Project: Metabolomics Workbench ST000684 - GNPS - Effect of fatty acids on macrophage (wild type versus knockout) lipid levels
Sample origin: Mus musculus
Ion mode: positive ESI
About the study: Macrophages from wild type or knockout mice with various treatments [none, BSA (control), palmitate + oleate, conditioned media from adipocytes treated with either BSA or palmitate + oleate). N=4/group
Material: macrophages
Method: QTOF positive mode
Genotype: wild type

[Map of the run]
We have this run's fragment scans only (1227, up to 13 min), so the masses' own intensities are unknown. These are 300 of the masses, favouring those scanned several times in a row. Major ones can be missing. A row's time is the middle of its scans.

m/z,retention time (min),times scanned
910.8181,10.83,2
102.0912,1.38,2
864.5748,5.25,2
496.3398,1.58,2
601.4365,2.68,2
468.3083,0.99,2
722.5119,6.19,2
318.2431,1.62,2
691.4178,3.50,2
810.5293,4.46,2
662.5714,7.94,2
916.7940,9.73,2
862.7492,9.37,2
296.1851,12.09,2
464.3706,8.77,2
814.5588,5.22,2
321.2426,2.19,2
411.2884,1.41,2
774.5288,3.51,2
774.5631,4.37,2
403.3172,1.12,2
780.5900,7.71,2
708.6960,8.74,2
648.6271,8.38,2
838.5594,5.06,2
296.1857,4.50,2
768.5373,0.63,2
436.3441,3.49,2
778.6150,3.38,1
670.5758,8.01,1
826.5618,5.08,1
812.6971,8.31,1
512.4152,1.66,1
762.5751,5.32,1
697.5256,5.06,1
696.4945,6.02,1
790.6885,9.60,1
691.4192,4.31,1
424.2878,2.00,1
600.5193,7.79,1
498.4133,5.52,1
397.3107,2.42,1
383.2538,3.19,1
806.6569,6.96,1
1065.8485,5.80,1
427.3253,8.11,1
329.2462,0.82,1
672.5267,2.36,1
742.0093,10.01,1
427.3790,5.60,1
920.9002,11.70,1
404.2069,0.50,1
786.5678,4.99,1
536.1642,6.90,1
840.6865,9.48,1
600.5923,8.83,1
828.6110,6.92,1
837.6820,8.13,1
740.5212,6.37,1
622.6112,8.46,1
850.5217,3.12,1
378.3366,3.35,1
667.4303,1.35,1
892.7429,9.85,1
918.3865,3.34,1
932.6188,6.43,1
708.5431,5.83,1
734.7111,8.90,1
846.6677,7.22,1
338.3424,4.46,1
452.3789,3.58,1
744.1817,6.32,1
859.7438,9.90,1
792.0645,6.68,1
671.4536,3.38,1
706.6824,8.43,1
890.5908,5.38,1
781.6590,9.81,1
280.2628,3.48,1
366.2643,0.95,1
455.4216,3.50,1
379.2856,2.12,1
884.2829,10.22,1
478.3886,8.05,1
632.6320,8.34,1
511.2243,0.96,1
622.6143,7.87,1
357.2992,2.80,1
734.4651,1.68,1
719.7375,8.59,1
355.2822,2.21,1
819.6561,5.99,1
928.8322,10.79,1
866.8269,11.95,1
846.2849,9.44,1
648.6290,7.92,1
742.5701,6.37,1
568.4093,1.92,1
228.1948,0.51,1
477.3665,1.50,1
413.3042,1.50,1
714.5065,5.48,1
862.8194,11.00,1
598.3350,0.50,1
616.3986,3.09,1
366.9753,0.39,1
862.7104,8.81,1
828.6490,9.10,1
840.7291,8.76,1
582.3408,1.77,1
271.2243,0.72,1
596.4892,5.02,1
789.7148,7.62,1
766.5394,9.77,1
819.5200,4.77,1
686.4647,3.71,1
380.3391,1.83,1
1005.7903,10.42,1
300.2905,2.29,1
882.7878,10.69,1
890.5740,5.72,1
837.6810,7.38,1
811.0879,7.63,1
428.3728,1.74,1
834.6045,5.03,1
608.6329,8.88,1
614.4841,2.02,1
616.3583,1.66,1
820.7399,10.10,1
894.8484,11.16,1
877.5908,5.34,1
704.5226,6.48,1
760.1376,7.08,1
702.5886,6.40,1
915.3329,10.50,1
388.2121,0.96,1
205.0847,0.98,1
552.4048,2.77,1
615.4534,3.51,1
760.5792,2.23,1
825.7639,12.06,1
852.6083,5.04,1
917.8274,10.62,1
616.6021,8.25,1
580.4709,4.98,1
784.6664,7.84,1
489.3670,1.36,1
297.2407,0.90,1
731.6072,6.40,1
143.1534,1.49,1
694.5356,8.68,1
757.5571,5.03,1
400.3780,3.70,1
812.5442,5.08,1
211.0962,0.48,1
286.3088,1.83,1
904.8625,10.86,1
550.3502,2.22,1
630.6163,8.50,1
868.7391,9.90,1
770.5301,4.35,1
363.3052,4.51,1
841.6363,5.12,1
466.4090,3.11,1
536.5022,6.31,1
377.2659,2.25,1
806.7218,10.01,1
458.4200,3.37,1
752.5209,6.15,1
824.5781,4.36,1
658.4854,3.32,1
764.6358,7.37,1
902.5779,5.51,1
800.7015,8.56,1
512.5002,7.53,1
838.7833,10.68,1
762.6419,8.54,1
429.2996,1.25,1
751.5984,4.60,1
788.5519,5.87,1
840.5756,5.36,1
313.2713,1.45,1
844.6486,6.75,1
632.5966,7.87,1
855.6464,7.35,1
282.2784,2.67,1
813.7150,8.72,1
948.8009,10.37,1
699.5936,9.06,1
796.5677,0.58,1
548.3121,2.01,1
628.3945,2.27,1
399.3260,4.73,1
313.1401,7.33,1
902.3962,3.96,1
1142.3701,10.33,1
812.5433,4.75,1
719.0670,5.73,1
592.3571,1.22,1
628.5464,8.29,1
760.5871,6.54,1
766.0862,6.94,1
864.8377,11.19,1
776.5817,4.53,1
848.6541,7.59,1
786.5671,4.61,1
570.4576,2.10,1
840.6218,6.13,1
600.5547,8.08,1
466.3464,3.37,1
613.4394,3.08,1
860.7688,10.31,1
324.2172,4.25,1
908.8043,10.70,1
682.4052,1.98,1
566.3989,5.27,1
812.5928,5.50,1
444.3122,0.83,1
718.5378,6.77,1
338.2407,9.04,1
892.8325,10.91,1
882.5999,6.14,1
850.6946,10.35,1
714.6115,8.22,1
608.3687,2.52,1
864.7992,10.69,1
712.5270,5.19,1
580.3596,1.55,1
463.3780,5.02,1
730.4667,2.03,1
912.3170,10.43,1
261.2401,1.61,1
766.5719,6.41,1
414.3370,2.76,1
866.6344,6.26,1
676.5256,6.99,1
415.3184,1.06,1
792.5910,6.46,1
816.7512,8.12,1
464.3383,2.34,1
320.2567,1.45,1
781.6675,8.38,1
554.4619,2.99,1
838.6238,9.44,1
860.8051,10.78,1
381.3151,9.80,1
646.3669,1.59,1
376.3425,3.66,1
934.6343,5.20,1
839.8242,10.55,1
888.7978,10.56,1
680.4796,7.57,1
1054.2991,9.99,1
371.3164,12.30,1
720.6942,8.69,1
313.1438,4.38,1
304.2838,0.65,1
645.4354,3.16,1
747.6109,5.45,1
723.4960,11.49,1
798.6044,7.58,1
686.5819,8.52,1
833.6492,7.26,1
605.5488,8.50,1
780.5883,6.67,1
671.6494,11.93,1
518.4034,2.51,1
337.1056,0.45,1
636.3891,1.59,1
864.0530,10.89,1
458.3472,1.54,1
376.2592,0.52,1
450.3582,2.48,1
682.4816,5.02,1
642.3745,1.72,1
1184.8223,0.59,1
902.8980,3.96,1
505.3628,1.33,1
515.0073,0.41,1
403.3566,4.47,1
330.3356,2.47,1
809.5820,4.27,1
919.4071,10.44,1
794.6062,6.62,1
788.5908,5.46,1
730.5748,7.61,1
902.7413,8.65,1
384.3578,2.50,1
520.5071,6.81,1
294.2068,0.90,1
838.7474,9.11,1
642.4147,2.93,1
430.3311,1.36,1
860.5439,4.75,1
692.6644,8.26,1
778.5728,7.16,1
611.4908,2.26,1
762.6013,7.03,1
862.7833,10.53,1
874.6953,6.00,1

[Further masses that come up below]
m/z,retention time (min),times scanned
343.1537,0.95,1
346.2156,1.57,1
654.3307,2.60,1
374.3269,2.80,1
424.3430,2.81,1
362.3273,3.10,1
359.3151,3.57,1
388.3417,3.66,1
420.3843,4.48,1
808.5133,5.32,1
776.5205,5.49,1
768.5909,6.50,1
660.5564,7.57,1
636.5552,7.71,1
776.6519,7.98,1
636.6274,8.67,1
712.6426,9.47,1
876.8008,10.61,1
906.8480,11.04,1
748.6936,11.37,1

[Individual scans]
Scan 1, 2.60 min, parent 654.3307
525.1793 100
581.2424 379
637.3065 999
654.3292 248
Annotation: Tentatively CC(C)(C)c1ccc(OP2(=O)OCC3(CO2)COP(=O)(Oc2ccc(C(C)(C)C)cc2C(C)(C)C)OC3)c(C(C)(C)C)c1 (C33H50O8P2, [M+NH4]+). (p = 0.63).
Candidates for C33H50O8P2 [M+NH4]+, with the chance of each: CC(C)(C)c1ccc(OP2(=O)OCC3(CO2)COP(=O)(Oc2ccc(C(C)(C)C)cc2C(C)(C)C)OC3)c(C(C)(C)C)c1: 0.63; not listed: 0.37
Peak assignments: m/z 654.3292 precursor; m/z 637.3065 C33H51O8P2+ loss of NH3; m/z 581.2424 C29H43O8P2+ loss of C4H11N; m/z 525.1793 C25H35O8P2+

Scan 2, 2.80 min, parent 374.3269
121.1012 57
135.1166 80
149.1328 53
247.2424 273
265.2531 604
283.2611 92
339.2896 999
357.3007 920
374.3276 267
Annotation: [M+NH4]+ of MG 18:1, C21H40O4. (p = 0.91).
Peak assignments: m/z 374.3276 precursor; m/z 357.3007 C21H41O4+ loss of NH3; m/z 339.2896 C21H39O3+ loss of H2O + NH3; m/z 283.2611 C18H35O2+ loss of C3H9NO2; m/z 265.2531 C18H33O+; m/z 247.2424 C18H31+; m/z 149.1328 C11H17+; m/z 135.1166 C10H15+; m/z 121.1012 C9H13+

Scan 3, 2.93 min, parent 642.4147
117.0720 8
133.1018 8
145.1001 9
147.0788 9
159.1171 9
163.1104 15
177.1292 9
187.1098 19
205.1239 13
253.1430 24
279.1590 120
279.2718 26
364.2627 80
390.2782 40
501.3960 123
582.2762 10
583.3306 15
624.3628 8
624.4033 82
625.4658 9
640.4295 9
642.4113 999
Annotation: Fragments are those of a phosphatidylethanolamine. Mass fits PE 29:4, C34H60NO8P, as [M+H]+.
Peak assignments: m/z 642.4113 precursor; m/z 624.4033 C34H59NO7P+ loss of H2O; m/z 501.3960 C32H53O4+; m/z 390.2782 C20H41NO4P+; m/z 364.2627 C18H39NO4P+; m/z 279.1590 C16H23O4+; m/z 253.1430 C14H21O4+; m/z 159.1171 C12H15+; m/z 145.1001 C11H13+; m/z 133.1018 C10H13+

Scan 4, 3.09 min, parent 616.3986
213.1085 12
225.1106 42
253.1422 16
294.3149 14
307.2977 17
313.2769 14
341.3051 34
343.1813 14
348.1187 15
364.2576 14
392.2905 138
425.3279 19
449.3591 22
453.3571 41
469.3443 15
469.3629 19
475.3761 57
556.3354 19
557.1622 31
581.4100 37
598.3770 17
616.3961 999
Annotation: Level 3: PE 27:3 | C32H58NO8P | [M+H]+.
Peak assignments: m/z 616.3961 precursor; m/z 556.3354 C29H51NO7P+ loss of C3H8O; m/z 475.3761 C30H51O4+; m/z 469.3629 C24H54O6P+; m/z 469.3443 C27H50O4P+; m/z 453.3571 C27H49O5+; m/z 449.3591 C28H49O4+; m/z 425.3279 C25H45O5+; m/z 392.2905 C20H43NO4P+; m/z 348.1187 C14H23NO7P+; m/z 341.3051 C21H41O3+; m/z 307.2977 C21H39O+; m/z 294.3149 C20H40N+; m/z 253.1422 C14H21O4+; m/z 225.1106 C12H17O4+

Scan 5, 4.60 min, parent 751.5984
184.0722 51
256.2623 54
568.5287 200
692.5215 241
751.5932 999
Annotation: A weak lead: SM 35:0;O4, C40H83N2O8P, [M+H]+. (p = 0.57).
Peak assignments: m/z 751.5932 precursor; m/z 692.5215 C37H75NO8P+ loss of C3H9N; m/z 568.5287 C35H70NO4+; m/z 256.2623 C16H34NO+; m/z 184.0722 C5H15NO4P+

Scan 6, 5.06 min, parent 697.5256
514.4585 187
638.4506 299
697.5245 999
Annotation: [M+Na]+ of SM 32:1;O2, C37H75N2O6P. (p = 0.96).
Peak assignments: m/z 697.5245 precursor; m/z 638.4506 C34H66NNaO6P+ loss of C3H9N

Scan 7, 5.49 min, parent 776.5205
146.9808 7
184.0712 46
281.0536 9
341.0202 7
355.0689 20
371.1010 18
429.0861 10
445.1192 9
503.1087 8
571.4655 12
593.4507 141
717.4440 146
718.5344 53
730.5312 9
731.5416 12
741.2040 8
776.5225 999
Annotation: Likely the lipid PC 34:4 (C42H76NO8P, [M+Na]+). A better scan would help confirm this. (p = 0.79).
Peak assignments: m/z 776.5225 precursor; m/z 717.4440 C39H67NaO8P+ loss of C3H9N; m/z 281.0536 C11H15NaO5P+; m/z 146.9808 C2H5NaO4P+

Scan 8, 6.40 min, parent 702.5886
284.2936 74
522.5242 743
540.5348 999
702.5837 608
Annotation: [M+H]+ of C40H79NO8. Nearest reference: HexCer 34:0;O2; the fit is partial. Sum composition; the individual chains are not resolved.
Peak assignments: m/z 702.5837 precursor; m/z 540.5348 C34H70NO3+; m/z 522.5242 C34H68NO2+; m/z 284.2936 C18H38NO+

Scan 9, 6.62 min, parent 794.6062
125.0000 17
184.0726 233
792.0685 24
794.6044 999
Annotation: Level 3: PC O-38:5 | C46H84NO7P | [M+H]+.
Peak assignments: m/z 794.6044 precursor; m/z 184.0726 C5H15NO4P+; m/z 125.0000 C2H6O4P+

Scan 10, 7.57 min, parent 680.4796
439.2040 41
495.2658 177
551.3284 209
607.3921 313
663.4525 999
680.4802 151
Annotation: Tentatively Tris(2,4-di-tert-butylphenyl)phosphate, CC(C)(C)c1ccc(OP(=O)(Oc2ccc(C(C)(C)C)cc2C(C)(C)C)Oc2ccc(C(C)(C)C)cc2C(C)(C)C)c(C(C)(C)C)c1 (C42H63O4P, [M+NH4]+). (p = 0.50). Class: Organic phosphoric acids and derivatives.
Candidates for C42H63O4P [M+NH4]+, with the chance of each: Tris(2,4-di-tert-butylphenyl)phosphate, CC(C)(C)c1ccc(OP(=O)(Oc2ccc(C(C)(C)C)cc2C(C)(C)C)Oc2ccc(C(C)(C)C)cc2C(C)(C)C)c(C(C)(C)C)c1: 0.50; tris(3,5-ditert-butylphenyl) phosphate, CC(C)(C)c1cc(OP(=O)(Oc2cc(C(C)(C)C)cc(C(C)(C)C)c2)Oc2cc(C(C)(C)C)cc(C(C)(C)C)c2)cc(C(C)(C)C)c1: 0.04; not listed: 0.46
Peak assignments: m/z 680.4802 precursor; m/z 663.4525 C42H64O4P+ loss of NH3; m/z 607.3921 C38H56O4P+ loss of C4H11N; m/z 551.3284 C34H48O4P+; m/z 495.2658 C30H40O4P+; m/z 439.2040 C26H32O4P+

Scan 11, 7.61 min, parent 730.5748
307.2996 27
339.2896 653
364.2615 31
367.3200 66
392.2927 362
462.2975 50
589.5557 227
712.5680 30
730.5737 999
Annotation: A weak lead: PE O-36:2, C41H80NO7P, [M+H]+. (p = 0.55).
Peak assignments: m/z 730.5737 precursor; m/z 712.5680 C41H79NO6P+ loss of H2O; m/z 589.5557 C39H73O3+; m/z 462.2975 C23H45NO6P+; m/z 367.3200 C23H43O3+; m/z 339.2896 C21H39O3+; m/z 307.2996 C21H39O+

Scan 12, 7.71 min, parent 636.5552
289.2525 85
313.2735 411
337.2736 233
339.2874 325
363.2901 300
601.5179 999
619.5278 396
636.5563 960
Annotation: Lipid: DG 36:3 (C39H70O5, [M+NH4]+).
Peak assignments: m/z 636.5563 precursor; m/z 619.5278 C39H71O5+ loss of NH3; m/z 601.5179 C39H69O4+ loss of H2O + NH3; m/z 363.2901 C23H39O3+; m/z 339.2874 C21H39O3+; m/z 337.2736 C21H37O3+; m/z 313.2735 C19H37O3+; m/z 289.2525 C20H33O+

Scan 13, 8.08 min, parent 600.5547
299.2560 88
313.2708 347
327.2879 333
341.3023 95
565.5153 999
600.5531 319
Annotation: Fragments are those of a diacylglycerol. Mass fits DG 16:0_17:0, C36H70O5, as [M+NH4]+.
Peak assignments: m/z 600.5531 precursor; m/z 565.5153 C36H69O4+ loss of H2O + NH3; m/z 341.3023 C21H41O3+; m/z 327.2879 C20H39O3+; m/z 299.2560 C18H35O3+

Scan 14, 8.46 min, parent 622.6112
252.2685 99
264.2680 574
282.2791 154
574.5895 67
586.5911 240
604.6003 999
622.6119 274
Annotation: Lipid: Cer 18:1;O2/22:0 (C40H79NO3, [M+H]+).
Peak assignments: m/z 622.6119 precursor; m/z 604.6003 C40H78NO2+ loss of H2O; m/z 586.5911 C40H76NO+ loss of 2 H2O; m/z 574.5895 C39H76NO+ loss of CH4O2; m/z 282.2791 C18H36NO+; m/z 264.2680 C18H34N+; m/z 252.2685 C17H34N+

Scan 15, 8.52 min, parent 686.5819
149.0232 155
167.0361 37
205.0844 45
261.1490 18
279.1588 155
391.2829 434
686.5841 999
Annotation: Likely the lipid Cer 42:2;O2 (C42H81NO3, [M+K]+). Another ion of the same compound would help confirm this. (p = 0.70)

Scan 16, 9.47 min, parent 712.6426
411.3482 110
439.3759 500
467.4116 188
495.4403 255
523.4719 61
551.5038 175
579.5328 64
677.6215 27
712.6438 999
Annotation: Lipid: TG 40:0 (C43H82O6, [M+NH4]+).
Peak assignments: m/z 712.6438 precursor; m/z 579.5328 C37H71O4+; m/z 551.5038 C35H67O4+; m/z 523.4719 C33H63O4+; m/z 495.4403 C31H59O4+; m/z 467.4116 C29H55O4+; m/z 439.3759 C27H51O4+; m/z 411.3482 C25H47O4+

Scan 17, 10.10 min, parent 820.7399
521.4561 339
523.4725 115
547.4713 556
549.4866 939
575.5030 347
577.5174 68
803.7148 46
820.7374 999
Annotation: triacylglycerol; TG 48:2; C51H94O6; [M+NH4]+.
Peak assignments: m/z 820.7374 precursor; m/z 803.7148 C51H95O6+ loss of NH3; m/z 577.5174 C37H69O4+; m/z 575.5030 C37H67O4+; m/z 549.4866 C35H65O4+; m/z 547.4713 C35H63O4+; m/z 523.4725 C33H63O4+; m/z 521.4561 C33H61O4+

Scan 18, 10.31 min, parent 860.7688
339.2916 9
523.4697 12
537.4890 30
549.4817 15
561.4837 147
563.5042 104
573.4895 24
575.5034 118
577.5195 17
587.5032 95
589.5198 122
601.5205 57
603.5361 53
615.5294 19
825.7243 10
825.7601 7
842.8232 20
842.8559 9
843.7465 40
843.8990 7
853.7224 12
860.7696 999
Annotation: [M+NH4]+ of TG 51:3, C54H98O6 (rule-based lipid annotation).
Peak assignments: m/z 860.7696 precursor; m/z 843.7465 C54H99O6+ loss of NH3; m/z 603.5361 C39H71O4+; m/z 601.5205 C39H69O4+; m/z 589.5198 C38H69O4+; m/z 587.5032 C38H67O4+; m/z 577.5195 C37H69O4+; m/z 575.5034 C37H67O4+; m/z 573.4895 C37H65O4+; m/z 563.5042 C36H67O4+; m/z 561.4837 C36H65O4+; m/z 537.4890 C34H65O4+; m/z 523.4697 C33H63O4+

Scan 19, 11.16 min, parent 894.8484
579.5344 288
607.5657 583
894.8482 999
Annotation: triacylglycerol; TG 53:0; C56H108O6; [M+NH4]+.
Peak assignments: m/z 894.8482 precursor; m/z 607.5657 C39H75O4+; m/z 579.5344 C37H71O4+

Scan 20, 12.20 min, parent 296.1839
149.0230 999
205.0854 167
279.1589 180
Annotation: [M+NH4]+ of C16H22O4; probably Dibutyl phthalate, CCCCOC(=O)c1ccccc1C(=O)OCCCC or a near isomer. (p = 0.90).
Candidates for C16H22O4 [M+NH4]+, with the chance of each: Dibutyl phthalate, CCCCOC(=O)c1ccccc1C(=O)OCCCC: 0.45; Diisobutyl phthalate, CC(C)COC(=O)c1ccccc1C(=O)OCC(C)C: 0.03; not listed: 0.52
Peak assignments: m/z 279.1589 C16H23O4+ loss of NH3; m/z 149.0230 C8H5O3+

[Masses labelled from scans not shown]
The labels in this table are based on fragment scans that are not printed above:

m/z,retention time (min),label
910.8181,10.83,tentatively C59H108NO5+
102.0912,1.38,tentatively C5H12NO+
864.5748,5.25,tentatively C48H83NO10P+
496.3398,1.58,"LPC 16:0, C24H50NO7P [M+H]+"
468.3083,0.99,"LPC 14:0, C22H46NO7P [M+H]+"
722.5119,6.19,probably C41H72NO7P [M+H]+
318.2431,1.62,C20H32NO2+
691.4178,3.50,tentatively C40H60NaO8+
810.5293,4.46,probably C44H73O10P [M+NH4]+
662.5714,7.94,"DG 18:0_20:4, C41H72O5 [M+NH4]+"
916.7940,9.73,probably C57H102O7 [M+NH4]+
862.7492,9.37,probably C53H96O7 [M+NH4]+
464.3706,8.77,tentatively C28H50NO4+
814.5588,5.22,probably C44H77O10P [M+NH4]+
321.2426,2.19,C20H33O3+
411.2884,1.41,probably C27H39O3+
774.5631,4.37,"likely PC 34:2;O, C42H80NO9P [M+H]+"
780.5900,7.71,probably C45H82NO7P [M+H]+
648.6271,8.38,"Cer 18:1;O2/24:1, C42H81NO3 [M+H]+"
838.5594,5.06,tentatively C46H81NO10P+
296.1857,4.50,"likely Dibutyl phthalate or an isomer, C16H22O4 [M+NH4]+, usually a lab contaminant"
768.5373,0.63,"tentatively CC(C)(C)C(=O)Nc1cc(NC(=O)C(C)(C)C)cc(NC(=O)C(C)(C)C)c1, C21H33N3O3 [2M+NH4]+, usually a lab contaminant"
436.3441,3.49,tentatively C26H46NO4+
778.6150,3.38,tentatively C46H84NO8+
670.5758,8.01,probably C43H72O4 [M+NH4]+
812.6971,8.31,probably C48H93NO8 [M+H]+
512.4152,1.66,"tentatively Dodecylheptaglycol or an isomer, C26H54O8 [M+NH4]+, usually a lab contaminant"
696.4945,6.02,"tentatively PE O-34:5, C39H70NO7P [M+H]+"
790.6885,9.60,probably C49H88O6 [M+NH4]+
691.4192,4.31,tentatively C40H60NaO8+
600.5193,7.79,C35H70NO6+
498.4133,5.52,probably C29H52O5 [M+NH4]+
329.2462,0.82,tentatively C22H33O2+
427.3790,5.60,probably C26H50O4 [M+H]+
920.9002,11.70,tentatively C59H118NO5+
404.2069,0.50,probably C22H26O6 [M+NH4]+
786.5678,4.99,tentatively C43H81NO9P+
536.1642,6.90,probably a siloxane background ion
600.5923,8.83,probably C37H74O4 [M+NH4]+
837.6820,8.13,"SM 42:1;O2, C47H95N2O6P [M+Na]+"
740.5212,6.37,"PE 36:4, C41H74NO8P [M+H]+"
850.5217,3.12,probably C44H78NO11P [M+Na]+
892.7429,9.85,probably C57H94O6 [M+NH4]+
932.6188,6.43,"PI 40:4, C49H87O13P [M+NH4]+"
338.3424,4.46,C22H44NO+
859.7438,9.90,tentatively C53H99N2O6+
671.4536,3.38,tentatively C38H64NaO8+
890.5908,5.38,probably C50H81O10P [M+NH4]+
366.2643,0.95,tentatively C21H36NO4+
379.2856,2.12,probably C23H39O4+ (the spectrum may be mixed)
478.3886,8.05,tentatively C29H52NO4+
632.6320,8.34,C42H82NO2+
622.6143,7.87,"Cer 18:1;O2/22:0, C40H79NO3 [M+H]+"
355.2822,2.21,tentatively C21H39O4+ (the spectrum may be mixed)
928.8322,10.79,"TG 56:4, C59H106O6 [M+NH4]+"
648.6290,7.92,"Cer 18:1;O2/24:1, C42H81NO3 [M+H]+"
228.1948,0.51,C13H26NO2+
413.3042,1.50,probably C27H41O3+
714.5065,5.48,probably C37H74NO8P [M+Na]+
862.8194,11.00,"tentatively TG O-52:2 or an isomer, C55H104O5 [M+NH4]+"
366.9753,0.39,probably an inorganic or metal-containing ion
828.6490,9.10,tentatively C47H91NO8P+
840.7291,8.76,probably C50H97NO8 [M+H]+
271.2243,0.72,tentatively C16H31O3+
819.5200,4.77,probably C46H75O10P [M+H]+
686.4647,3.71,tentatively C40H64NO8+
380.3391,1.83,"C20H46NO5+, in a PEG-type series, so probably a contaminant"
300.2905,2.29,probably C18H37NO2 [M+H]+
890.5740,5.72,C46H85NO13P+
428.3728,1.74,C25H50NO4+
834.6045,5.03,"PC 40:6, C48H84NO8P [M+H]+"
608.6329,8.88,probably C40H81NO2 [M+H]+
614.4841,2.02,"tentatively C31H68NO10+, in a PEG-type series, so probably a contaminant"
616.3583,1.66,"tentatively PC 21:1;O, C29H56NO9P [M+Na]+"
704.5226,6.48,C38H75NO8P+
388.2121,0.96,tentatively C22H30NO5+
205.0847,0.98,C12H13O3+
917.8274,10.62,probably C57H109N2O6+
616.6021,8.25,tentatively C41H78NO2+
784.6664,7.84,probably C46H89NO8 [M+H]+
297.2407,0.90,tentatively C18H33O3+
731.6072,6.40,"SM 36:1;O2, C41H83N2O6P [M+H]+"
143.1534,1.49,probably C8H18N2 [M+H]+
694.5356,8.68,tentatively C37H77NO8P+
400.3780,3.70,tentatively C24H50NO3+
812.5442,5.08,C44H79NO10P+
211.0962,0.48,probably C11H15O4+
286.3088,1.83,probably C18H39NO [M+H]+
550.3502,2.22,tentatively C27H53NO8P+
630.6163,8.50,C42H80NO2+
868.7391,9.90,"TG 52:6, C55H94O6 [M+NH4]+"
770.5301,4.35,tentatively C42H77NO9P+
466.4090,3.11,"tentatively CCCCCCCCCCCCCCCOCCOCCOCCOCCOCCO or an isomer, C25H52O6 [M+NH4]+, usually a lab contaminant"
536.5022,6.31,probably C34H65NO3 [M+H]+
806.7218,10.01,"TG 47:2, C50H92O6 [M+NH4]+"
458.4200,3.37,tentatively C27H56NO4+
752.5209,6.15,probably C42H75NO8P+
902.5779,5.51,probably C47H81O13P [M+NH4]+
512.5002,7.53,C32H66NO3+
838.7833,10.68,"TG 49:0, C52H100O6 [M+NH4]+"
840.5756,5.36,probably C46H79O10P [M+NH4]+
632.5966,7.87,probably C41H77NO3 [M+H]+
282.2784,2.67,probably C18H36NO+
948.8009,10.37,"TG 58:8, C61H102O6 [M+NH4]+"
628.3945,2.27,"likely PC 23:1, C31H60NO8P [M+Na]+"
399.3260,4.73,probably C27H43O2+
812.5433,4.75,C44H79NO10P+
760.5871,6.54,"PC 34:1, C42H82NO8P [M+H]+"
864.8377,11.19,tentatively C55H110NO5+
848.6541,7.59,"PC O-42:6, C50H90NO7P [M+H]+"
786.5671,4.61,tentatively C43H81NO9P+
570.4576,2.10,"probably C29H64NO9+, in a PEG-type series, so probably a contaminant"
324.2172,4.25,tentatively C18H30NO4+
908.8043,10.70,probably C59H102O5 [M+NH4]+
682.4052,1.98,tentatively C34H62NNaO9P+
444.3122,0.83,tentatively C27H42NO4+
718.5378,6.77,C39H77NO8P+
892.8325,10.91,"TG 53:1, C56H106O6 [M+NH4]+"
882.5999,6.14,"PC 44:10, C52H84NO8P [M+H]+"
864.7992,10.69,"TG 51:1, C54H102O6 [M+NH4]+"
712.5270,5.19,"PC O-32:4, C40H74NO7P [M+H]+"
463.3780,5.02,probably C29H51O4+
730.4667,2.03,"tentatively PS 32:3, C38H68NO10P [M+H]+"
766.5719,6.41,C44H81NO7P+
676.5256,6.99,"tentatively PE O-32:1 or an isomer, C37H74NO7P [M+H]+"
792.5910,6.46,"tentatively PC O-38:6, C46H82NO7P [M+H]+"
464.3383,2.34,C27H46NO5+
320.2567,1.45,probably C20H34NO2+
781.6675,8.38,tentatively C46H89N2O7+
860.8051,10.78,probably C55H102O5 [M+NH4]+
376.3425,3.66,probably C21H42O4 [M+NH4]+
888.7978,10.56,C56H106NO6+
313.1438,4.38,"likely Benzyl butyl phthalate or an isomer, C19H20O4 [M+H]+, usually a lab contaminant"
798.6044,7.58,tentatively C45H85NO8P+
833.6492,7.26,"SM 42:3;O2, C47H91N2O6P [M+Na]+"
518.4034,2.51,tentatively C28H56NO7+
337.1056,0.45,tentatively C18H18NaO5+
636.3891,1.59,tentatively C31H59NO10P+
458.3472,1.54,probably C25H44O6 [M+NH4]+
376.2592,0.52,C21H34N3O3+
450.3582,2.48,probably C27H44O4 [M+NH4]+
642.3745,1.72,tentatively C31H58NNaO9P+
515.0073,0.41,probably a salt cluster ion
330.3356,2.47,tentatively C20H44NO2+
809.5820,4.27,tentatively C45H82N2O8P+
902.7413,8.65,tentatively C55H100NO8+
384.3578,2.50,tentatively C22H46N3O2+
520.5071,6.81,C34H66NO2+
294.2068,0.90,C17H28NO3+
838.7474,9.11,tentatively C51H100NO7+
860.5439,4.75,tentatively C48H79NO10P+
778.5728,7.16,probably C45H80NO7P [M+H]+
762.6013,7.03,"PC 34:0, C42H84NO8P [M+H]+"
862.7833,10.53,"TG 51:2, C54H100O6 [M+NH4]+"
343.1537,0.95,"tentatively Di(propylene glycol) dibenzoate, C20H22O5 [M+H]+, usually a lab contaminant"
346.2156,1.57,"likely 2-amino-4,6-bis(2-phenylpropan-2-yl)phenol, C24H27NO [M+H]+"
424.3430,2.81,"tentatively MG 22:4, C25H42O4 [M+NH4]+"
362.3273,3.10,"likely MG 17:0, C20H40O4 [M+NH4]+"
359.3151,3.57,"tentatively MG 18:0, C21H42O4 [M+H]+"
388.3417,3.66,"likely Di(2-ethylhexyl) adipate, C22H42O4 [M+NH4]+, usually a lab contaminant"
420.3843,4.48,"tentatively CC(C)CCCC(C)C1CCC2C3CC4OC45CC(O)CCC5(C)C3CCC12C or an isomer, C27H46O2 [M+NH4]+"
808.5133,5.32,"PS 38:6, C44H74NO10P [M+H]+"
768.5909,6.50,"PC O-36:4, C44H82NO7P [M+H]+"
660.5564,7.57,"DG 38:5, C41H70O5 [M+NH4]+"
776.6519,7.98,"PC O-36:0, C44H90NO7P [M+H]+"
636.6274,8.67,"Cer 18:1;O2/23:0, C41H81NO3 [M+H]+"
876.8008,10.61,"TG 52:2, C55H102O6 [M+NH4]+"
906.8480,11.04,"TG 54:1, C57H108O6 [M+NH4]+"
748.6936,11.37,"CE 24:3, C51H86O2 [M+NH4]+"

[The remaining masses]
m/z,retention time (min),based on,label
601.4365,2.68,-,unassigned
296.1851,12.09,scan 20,"likely Dibutyl phthalate or an isomer, C16H22O4 [M+NH4]+, usually a lab contaminant"
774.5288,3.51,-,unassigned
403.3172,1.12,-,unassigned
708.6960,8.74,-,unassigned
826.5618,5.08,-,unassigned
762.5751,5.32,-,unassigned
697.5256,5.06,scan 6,"SM 32:1;O2, C37H75N2O6P [M+Na]+"
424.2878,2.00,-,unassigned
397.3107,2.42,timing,probably [M+H-2H2O]+ of the molecule that gives 450.3582 (C27H44O4)
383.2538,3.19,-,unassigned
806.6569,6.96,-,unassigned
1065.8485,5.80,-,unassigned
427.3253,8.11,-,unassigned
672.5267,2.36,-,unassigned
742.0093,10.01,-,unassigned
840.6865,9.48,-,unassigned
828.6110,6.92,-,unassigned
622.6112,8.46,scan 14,"Cer 18:1;O2/22:0, C40H79NO3 [M+H]+"
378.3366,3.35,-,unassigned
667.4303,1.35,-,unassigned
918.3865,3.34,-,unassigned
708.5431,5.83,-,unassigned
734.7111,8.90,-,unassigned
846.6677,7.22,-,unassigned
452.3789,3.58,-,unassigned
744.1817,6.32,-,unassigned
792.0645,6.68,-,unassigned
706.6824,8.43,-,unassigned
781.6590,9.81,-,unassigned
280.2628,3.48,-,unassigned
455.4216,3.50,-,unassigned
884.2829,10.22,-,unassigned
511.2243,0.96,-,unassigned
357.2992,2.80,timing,probably [M+H]+ of the molecule that gives 374.3269 (MG 18:1)
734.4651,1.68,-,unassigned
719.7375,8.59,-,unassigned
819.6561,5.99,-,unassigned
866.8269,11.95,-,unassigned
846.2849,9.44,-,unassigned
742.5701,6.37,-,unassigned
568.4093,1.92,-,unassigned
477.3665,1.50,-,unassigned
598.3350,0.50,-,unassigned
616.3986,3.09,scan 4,"PE 27:3, C32H58NO8P [M+H]+"
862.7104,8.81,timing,probably [M+Na]+ of the molecule that gives 840.7291 (C50H97NO8)
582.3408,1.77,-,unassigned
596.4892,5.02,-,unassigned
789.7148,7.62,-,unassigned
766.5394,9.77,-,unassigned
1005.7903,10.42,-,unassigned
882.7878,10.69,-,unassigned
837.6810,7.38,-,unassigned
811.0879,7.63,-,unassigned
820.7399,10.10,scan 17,"TG 48:2, C51H94O6 [M+NH4]+"
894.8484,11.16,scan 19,"TG 53:0, C56H108O6 [M+NH4]+"
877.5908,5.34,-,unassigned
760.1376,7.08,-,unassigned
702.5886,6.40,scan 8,"tentatively HexCer 34:0;O2 or an isomer, C40H79NO8 [M+H]+"
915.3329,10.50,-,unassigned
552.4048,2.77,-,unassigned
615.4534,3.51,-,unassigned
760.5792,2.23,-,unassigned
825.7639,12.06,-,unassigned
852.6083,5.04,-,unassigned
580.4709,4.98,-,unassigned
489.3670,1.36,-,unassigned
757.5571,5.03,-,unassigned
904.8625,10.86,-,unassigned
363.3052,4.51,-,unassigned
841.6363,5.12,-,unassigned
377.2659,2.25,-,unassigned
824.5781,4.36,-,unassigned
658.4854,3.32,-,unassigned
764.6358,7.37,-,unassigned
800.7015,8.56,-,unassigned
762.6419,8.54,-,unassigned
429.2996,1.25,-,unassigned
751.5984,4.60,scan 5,"tentatively SM 35:0;O4, C40H83N2O8P [M+H]+"
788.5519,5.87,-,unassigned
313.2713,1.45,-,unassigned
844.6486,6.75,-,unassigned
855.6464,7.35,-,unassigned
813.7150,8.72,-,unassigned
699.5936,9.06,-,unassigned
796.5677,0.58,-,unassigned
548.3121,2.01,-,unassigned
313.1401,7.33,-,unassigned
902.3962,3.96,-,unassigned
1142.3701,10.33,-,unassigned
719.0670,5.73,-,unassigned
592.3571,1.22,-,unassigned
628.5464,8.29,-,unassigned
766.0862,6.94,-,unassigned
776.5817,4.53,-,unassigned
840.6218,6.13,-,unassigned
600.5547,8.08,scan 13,"DG 16:0_17:0, C36H70O5 [M+NH4]+"
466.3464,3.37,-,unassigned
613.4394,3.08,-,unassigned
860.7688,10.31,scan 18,"TG 51:3, C54H98O6 [M+NH4]+"
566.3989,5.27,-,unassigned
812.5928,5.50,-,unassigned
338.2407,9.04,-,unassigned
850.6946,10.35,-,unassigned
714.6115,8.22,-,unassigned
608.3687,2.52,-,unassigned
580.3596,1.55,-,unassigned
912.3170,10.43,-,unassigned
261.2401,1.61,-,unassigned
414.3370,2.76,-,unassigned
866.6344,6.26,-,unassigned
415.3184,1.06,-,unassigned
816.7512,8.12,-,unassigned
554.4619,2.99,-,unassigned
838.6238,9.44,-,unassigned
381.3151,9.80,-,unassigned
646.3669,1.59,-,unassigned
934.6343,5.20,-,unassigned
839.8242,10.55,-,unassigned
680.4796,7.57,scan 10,"tentatively Tris(2,4-di-tert-butylphenyl)phosphate, C42H63O4P [M+NH4]+, usually a lab contaminant"
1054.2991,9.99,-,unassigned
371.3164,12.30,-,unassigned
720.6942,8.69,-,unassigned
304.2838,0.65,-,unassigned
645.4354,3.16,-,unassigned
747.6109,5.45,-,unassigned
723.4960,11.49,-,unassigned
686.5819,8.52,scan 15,"likely Cer 42:2;O2, C42H81NO3 [M+K]+"
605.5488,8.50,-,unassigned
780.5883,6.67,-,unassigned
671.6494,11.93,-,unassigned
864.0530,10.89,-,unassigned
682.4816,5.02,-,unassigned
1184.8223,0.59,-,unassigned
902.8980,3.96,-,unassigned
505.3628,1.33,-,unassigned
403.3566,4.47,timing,probably [M+H]+ of the molecule that gives 420.3843 (C27H46O2)
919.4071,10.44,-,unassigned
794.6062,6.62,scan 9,"PC O-38:5, C46H84NO7P [M+H]+"
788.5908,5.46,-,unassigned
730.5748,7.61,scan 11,"tentatively PE O-36:2, C41H80NO7P [M+H]+"
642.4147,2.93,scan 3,"PE 29:4, C34H60NO8P [M+H]+"
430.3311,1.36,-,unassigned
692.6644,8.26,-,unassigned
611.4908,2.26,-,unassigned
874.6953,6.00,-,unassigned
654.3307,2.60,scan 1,"tentatively CC(C)(C)c1ccc(OP2(=O)OCC3(CO2)COP(=O)(Oc2ccc(C(C)(C)C)cc2C(C)(C)C)OC3)c(C(C)(C)C)c1, C33H50O8P2 [M+NH4]+, usually a lab contaminant"
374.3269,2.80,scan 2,"MG 18:1, C21H40O4 [M+NH4]+"
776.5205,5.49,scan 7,"likely PC 34:4, C42H76NO8P [M+Na]+"
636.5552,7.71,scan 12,"DG 36:3, C39H70O5 [M+NH4]+"
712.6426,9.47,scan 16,"TG 40:0, C43H82O6 [M+NH4]+"

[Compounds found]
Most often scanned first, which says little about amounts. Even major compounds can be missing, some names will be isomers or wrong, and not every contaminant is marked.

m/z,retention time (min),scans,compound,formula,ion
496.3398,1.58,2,LPC 16:0,C24H50NO7P,[M+H]+
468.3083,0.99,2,LPC 14:0,C22H46NO7P,[M+H]+
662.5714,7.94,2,DG 18:0_20:4,C41H72O5,[M+NH4]+
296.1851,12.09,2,"likely Dibutyl phthalate or an isomer, usually a lab contaminant",C16H22O4,[M+NH4]+
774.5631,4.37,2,likely PC 34:2;O,C42H80NO9P,[M+H]+
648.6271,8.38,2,Cer 18:1;O2/24:1,C42H81NO3,[M+H]+
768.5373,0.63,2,"tentatively CC(C)(C)C(=O)Nc1cc(NC(=O)C(C)(C)C)cc(NC(=O)C(C)(C)C)c1, usually a lab contaminant",C21H33N3O3,[2M+NH4]+
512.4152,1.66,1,"tentatively Dodecylheptaglycol or an isomer, usually a lab contaminant",C26H54O8,[M+NH4]+
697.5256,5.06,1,SM 32:1;O2,C37H75N2O6P,[M+Na]+
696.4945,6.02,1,tentatively PE O-34:5,C39H70NO7P,[M+H]+
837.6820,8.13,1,SM 42:1;O2,C47H95N2O6P,[M+Na]+
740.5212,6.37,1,PE 36:4,C41H74NO8P,[M+H]+
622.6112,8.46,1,Cer 18:1;O2/22:0,C40H79NO3,[M+H]+
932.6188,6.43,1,PI 40:4,C49H87O13P,[M+NH4]+
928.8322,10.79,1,TG 56:4,C59H106O6,[M+NH4]+
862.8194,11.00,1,tentatively TG O-52:2 or an isomer,C55H104O5,[M+NH4]+
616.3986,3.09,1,PE 27:3,C32H58NO8P,[M+H]+
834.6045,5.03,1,PC 40:6,C48H84NO8P,[M+H]+
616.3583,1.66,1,tentatively PC 21:1;O,C29H56NO9P,[M+Na]+
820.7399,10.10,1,TG 48:2,C51H94O6,[M+NH4]+
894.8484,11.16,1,TG 53:0,C56H108O6,[M+NH4]+
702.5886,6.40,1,tentatively HexCer 34:0;O2 or an isomer,C40H79NO8,[M+H]+
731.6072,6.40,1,SM 36:1;O2,C41H83N2O6P,[M+H]+
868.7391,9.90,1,TG 52:6,C55H94O6,[M+NH4]+
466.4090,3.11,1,"tentatively CCCCCCCCCCCCCCCOCCOCCOCCOCCOCCO or an isomer, usually a lab contaminant",C25H52O6,[M+NH4]+
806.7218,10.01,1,TG 47:2,C50H92O6,[M+NH4]+
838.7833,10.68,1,TG 49:0,C52H100O6,[M+NH4]+
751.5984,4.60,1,tentatively SM 35:0;O4,C40H83N2O8P,[M+H]+
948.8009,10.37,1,TG 58:8,C61H102O6,[M+NH4]+
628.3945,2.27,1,likely PC 23:1,C31H60NO8P,[M+Na]+
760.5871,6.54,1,PC 34:1,C42H82NO8P,[M+H]+
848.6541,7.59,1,PC O-42:6,C50H90NO7P,[M+H]+
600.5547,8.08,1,DG 16:0_17:0,C36H70O5,[M+NH4]+
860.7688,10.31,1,TG 51:3,C54H98O6,[M+NH4]+
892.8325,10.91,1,TG 53:1,C56H106O6,[M+NH4]+
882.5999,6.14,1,PC 44:10,C52H84NO8P,[M+H]+
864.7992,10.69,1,TG 51:1,C54H102O6,[M+NH4]+
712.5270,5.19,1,PC O-32:4,C40H74NO7P,[M+H]+
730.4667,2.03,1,tentatively PS 32:3,C38H68NO10P,[M+H]+
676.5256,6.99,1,tentatively PE O-32:1 or an isomer,C37H74NO7P,[M+H]+
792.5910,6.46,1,tentatively PC O-38:6,C46H82NO7P,[M+H]+
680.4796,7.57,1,"tentatively Tris(2,4-di-tert-butylphenyl)phosphate, usually a lab contaminant",C42H63O4P,[M+NH4]+
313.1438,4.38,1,"likely Benzyl butyl phthalate or an isomer, usually a lab contaminant",C19H20O4,[M+H]+
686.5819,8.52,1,likely Cer 42:2;O2,C42H81NO3,[M+K]+
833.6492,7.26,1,SM 42:3;O2,C47H91N2O6P,[M+Na]+
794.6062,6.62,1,PC O-38:5,C46H84NO7P,[M+H]+
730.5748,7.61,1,tentatively PE O-36:2,C41H80NO7P,[M+H]+
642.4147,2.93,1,PE 29:4,C34H60NO8P,[M+H]+
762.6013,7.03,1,PC 34:0,C42H84NO8P,[M+H]+
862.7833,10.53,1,TG 51:2,C54H100O6,[M+NH4]+
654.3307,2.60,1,"tentatively CC(C)(C)c1ccc(OP2(=O)OCC3(CO2)COP(=O)(Oc2ccc(C(C)(C)C)cc2C(C)(C)C)OC3)c(C(C)(C)C)c1, usually a lab contaminant",C33H50O8P2,[M+NH4]+
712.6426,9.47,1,TG 40:0,C43H82O6,[M+NH4]+
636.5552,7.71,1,DG 36:3,C39H70O5,[M+NH4]+
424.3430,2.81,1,tentatively MG 22:4,C25H42O4,[M+NH4]+
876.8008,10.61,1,TG 52:2,C55H102O6,[M+NH4]+
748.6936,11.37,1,CE 24:3,C51H86O2,[M+NH4]+
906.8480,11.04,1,TG 54:1,C57H108O6,[M+NH4]+
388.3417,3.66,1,"likely Di(2-ethylhexyl) adipate, usually a lab contaminant",C22H42O4,[M+NH4]+
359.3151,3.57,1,tentatively MG 18:0,C21H42O4,[M+H]+
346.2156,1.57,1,"likely 2-amino-4,6-bis(2-phenylpropan-2-yl)phenol",C24H27NO,[M+H]+
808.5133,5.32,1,PS 38:6,C44H74NO10P,[M+H]+
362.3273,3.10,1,likely MG 17:0,C20H40O4,[M+NH4]+
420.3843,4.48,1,tentatively CC(C)CCCC(C)C1CCC2C3CC4OC45CC(O)CCC5(C)C3CCC12C or an isomer,C27H46O2,[M+NH4]+
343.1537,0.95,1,"tentatively Di(propylene glycol) dibenzoate, usually a lab contaminant",C20H22O5,[M+H]+
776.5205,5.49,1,likely PC 34:4,C42H76NO8P,[M+Na]+
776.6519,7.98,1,PC O-36:0,C44H90NO7P,[M+H]+
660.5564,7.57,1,DG 38:5,C41H70O5,[M+NH4]+
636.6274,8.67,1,Cer 18:1;O2/23:0,C41H81NO3,[M+H]+
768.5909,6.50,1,PC O-36:4,C44H82NO7P,[M+H]+
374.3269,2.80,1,MG 18:1,C21H40O4,[M+NH4]+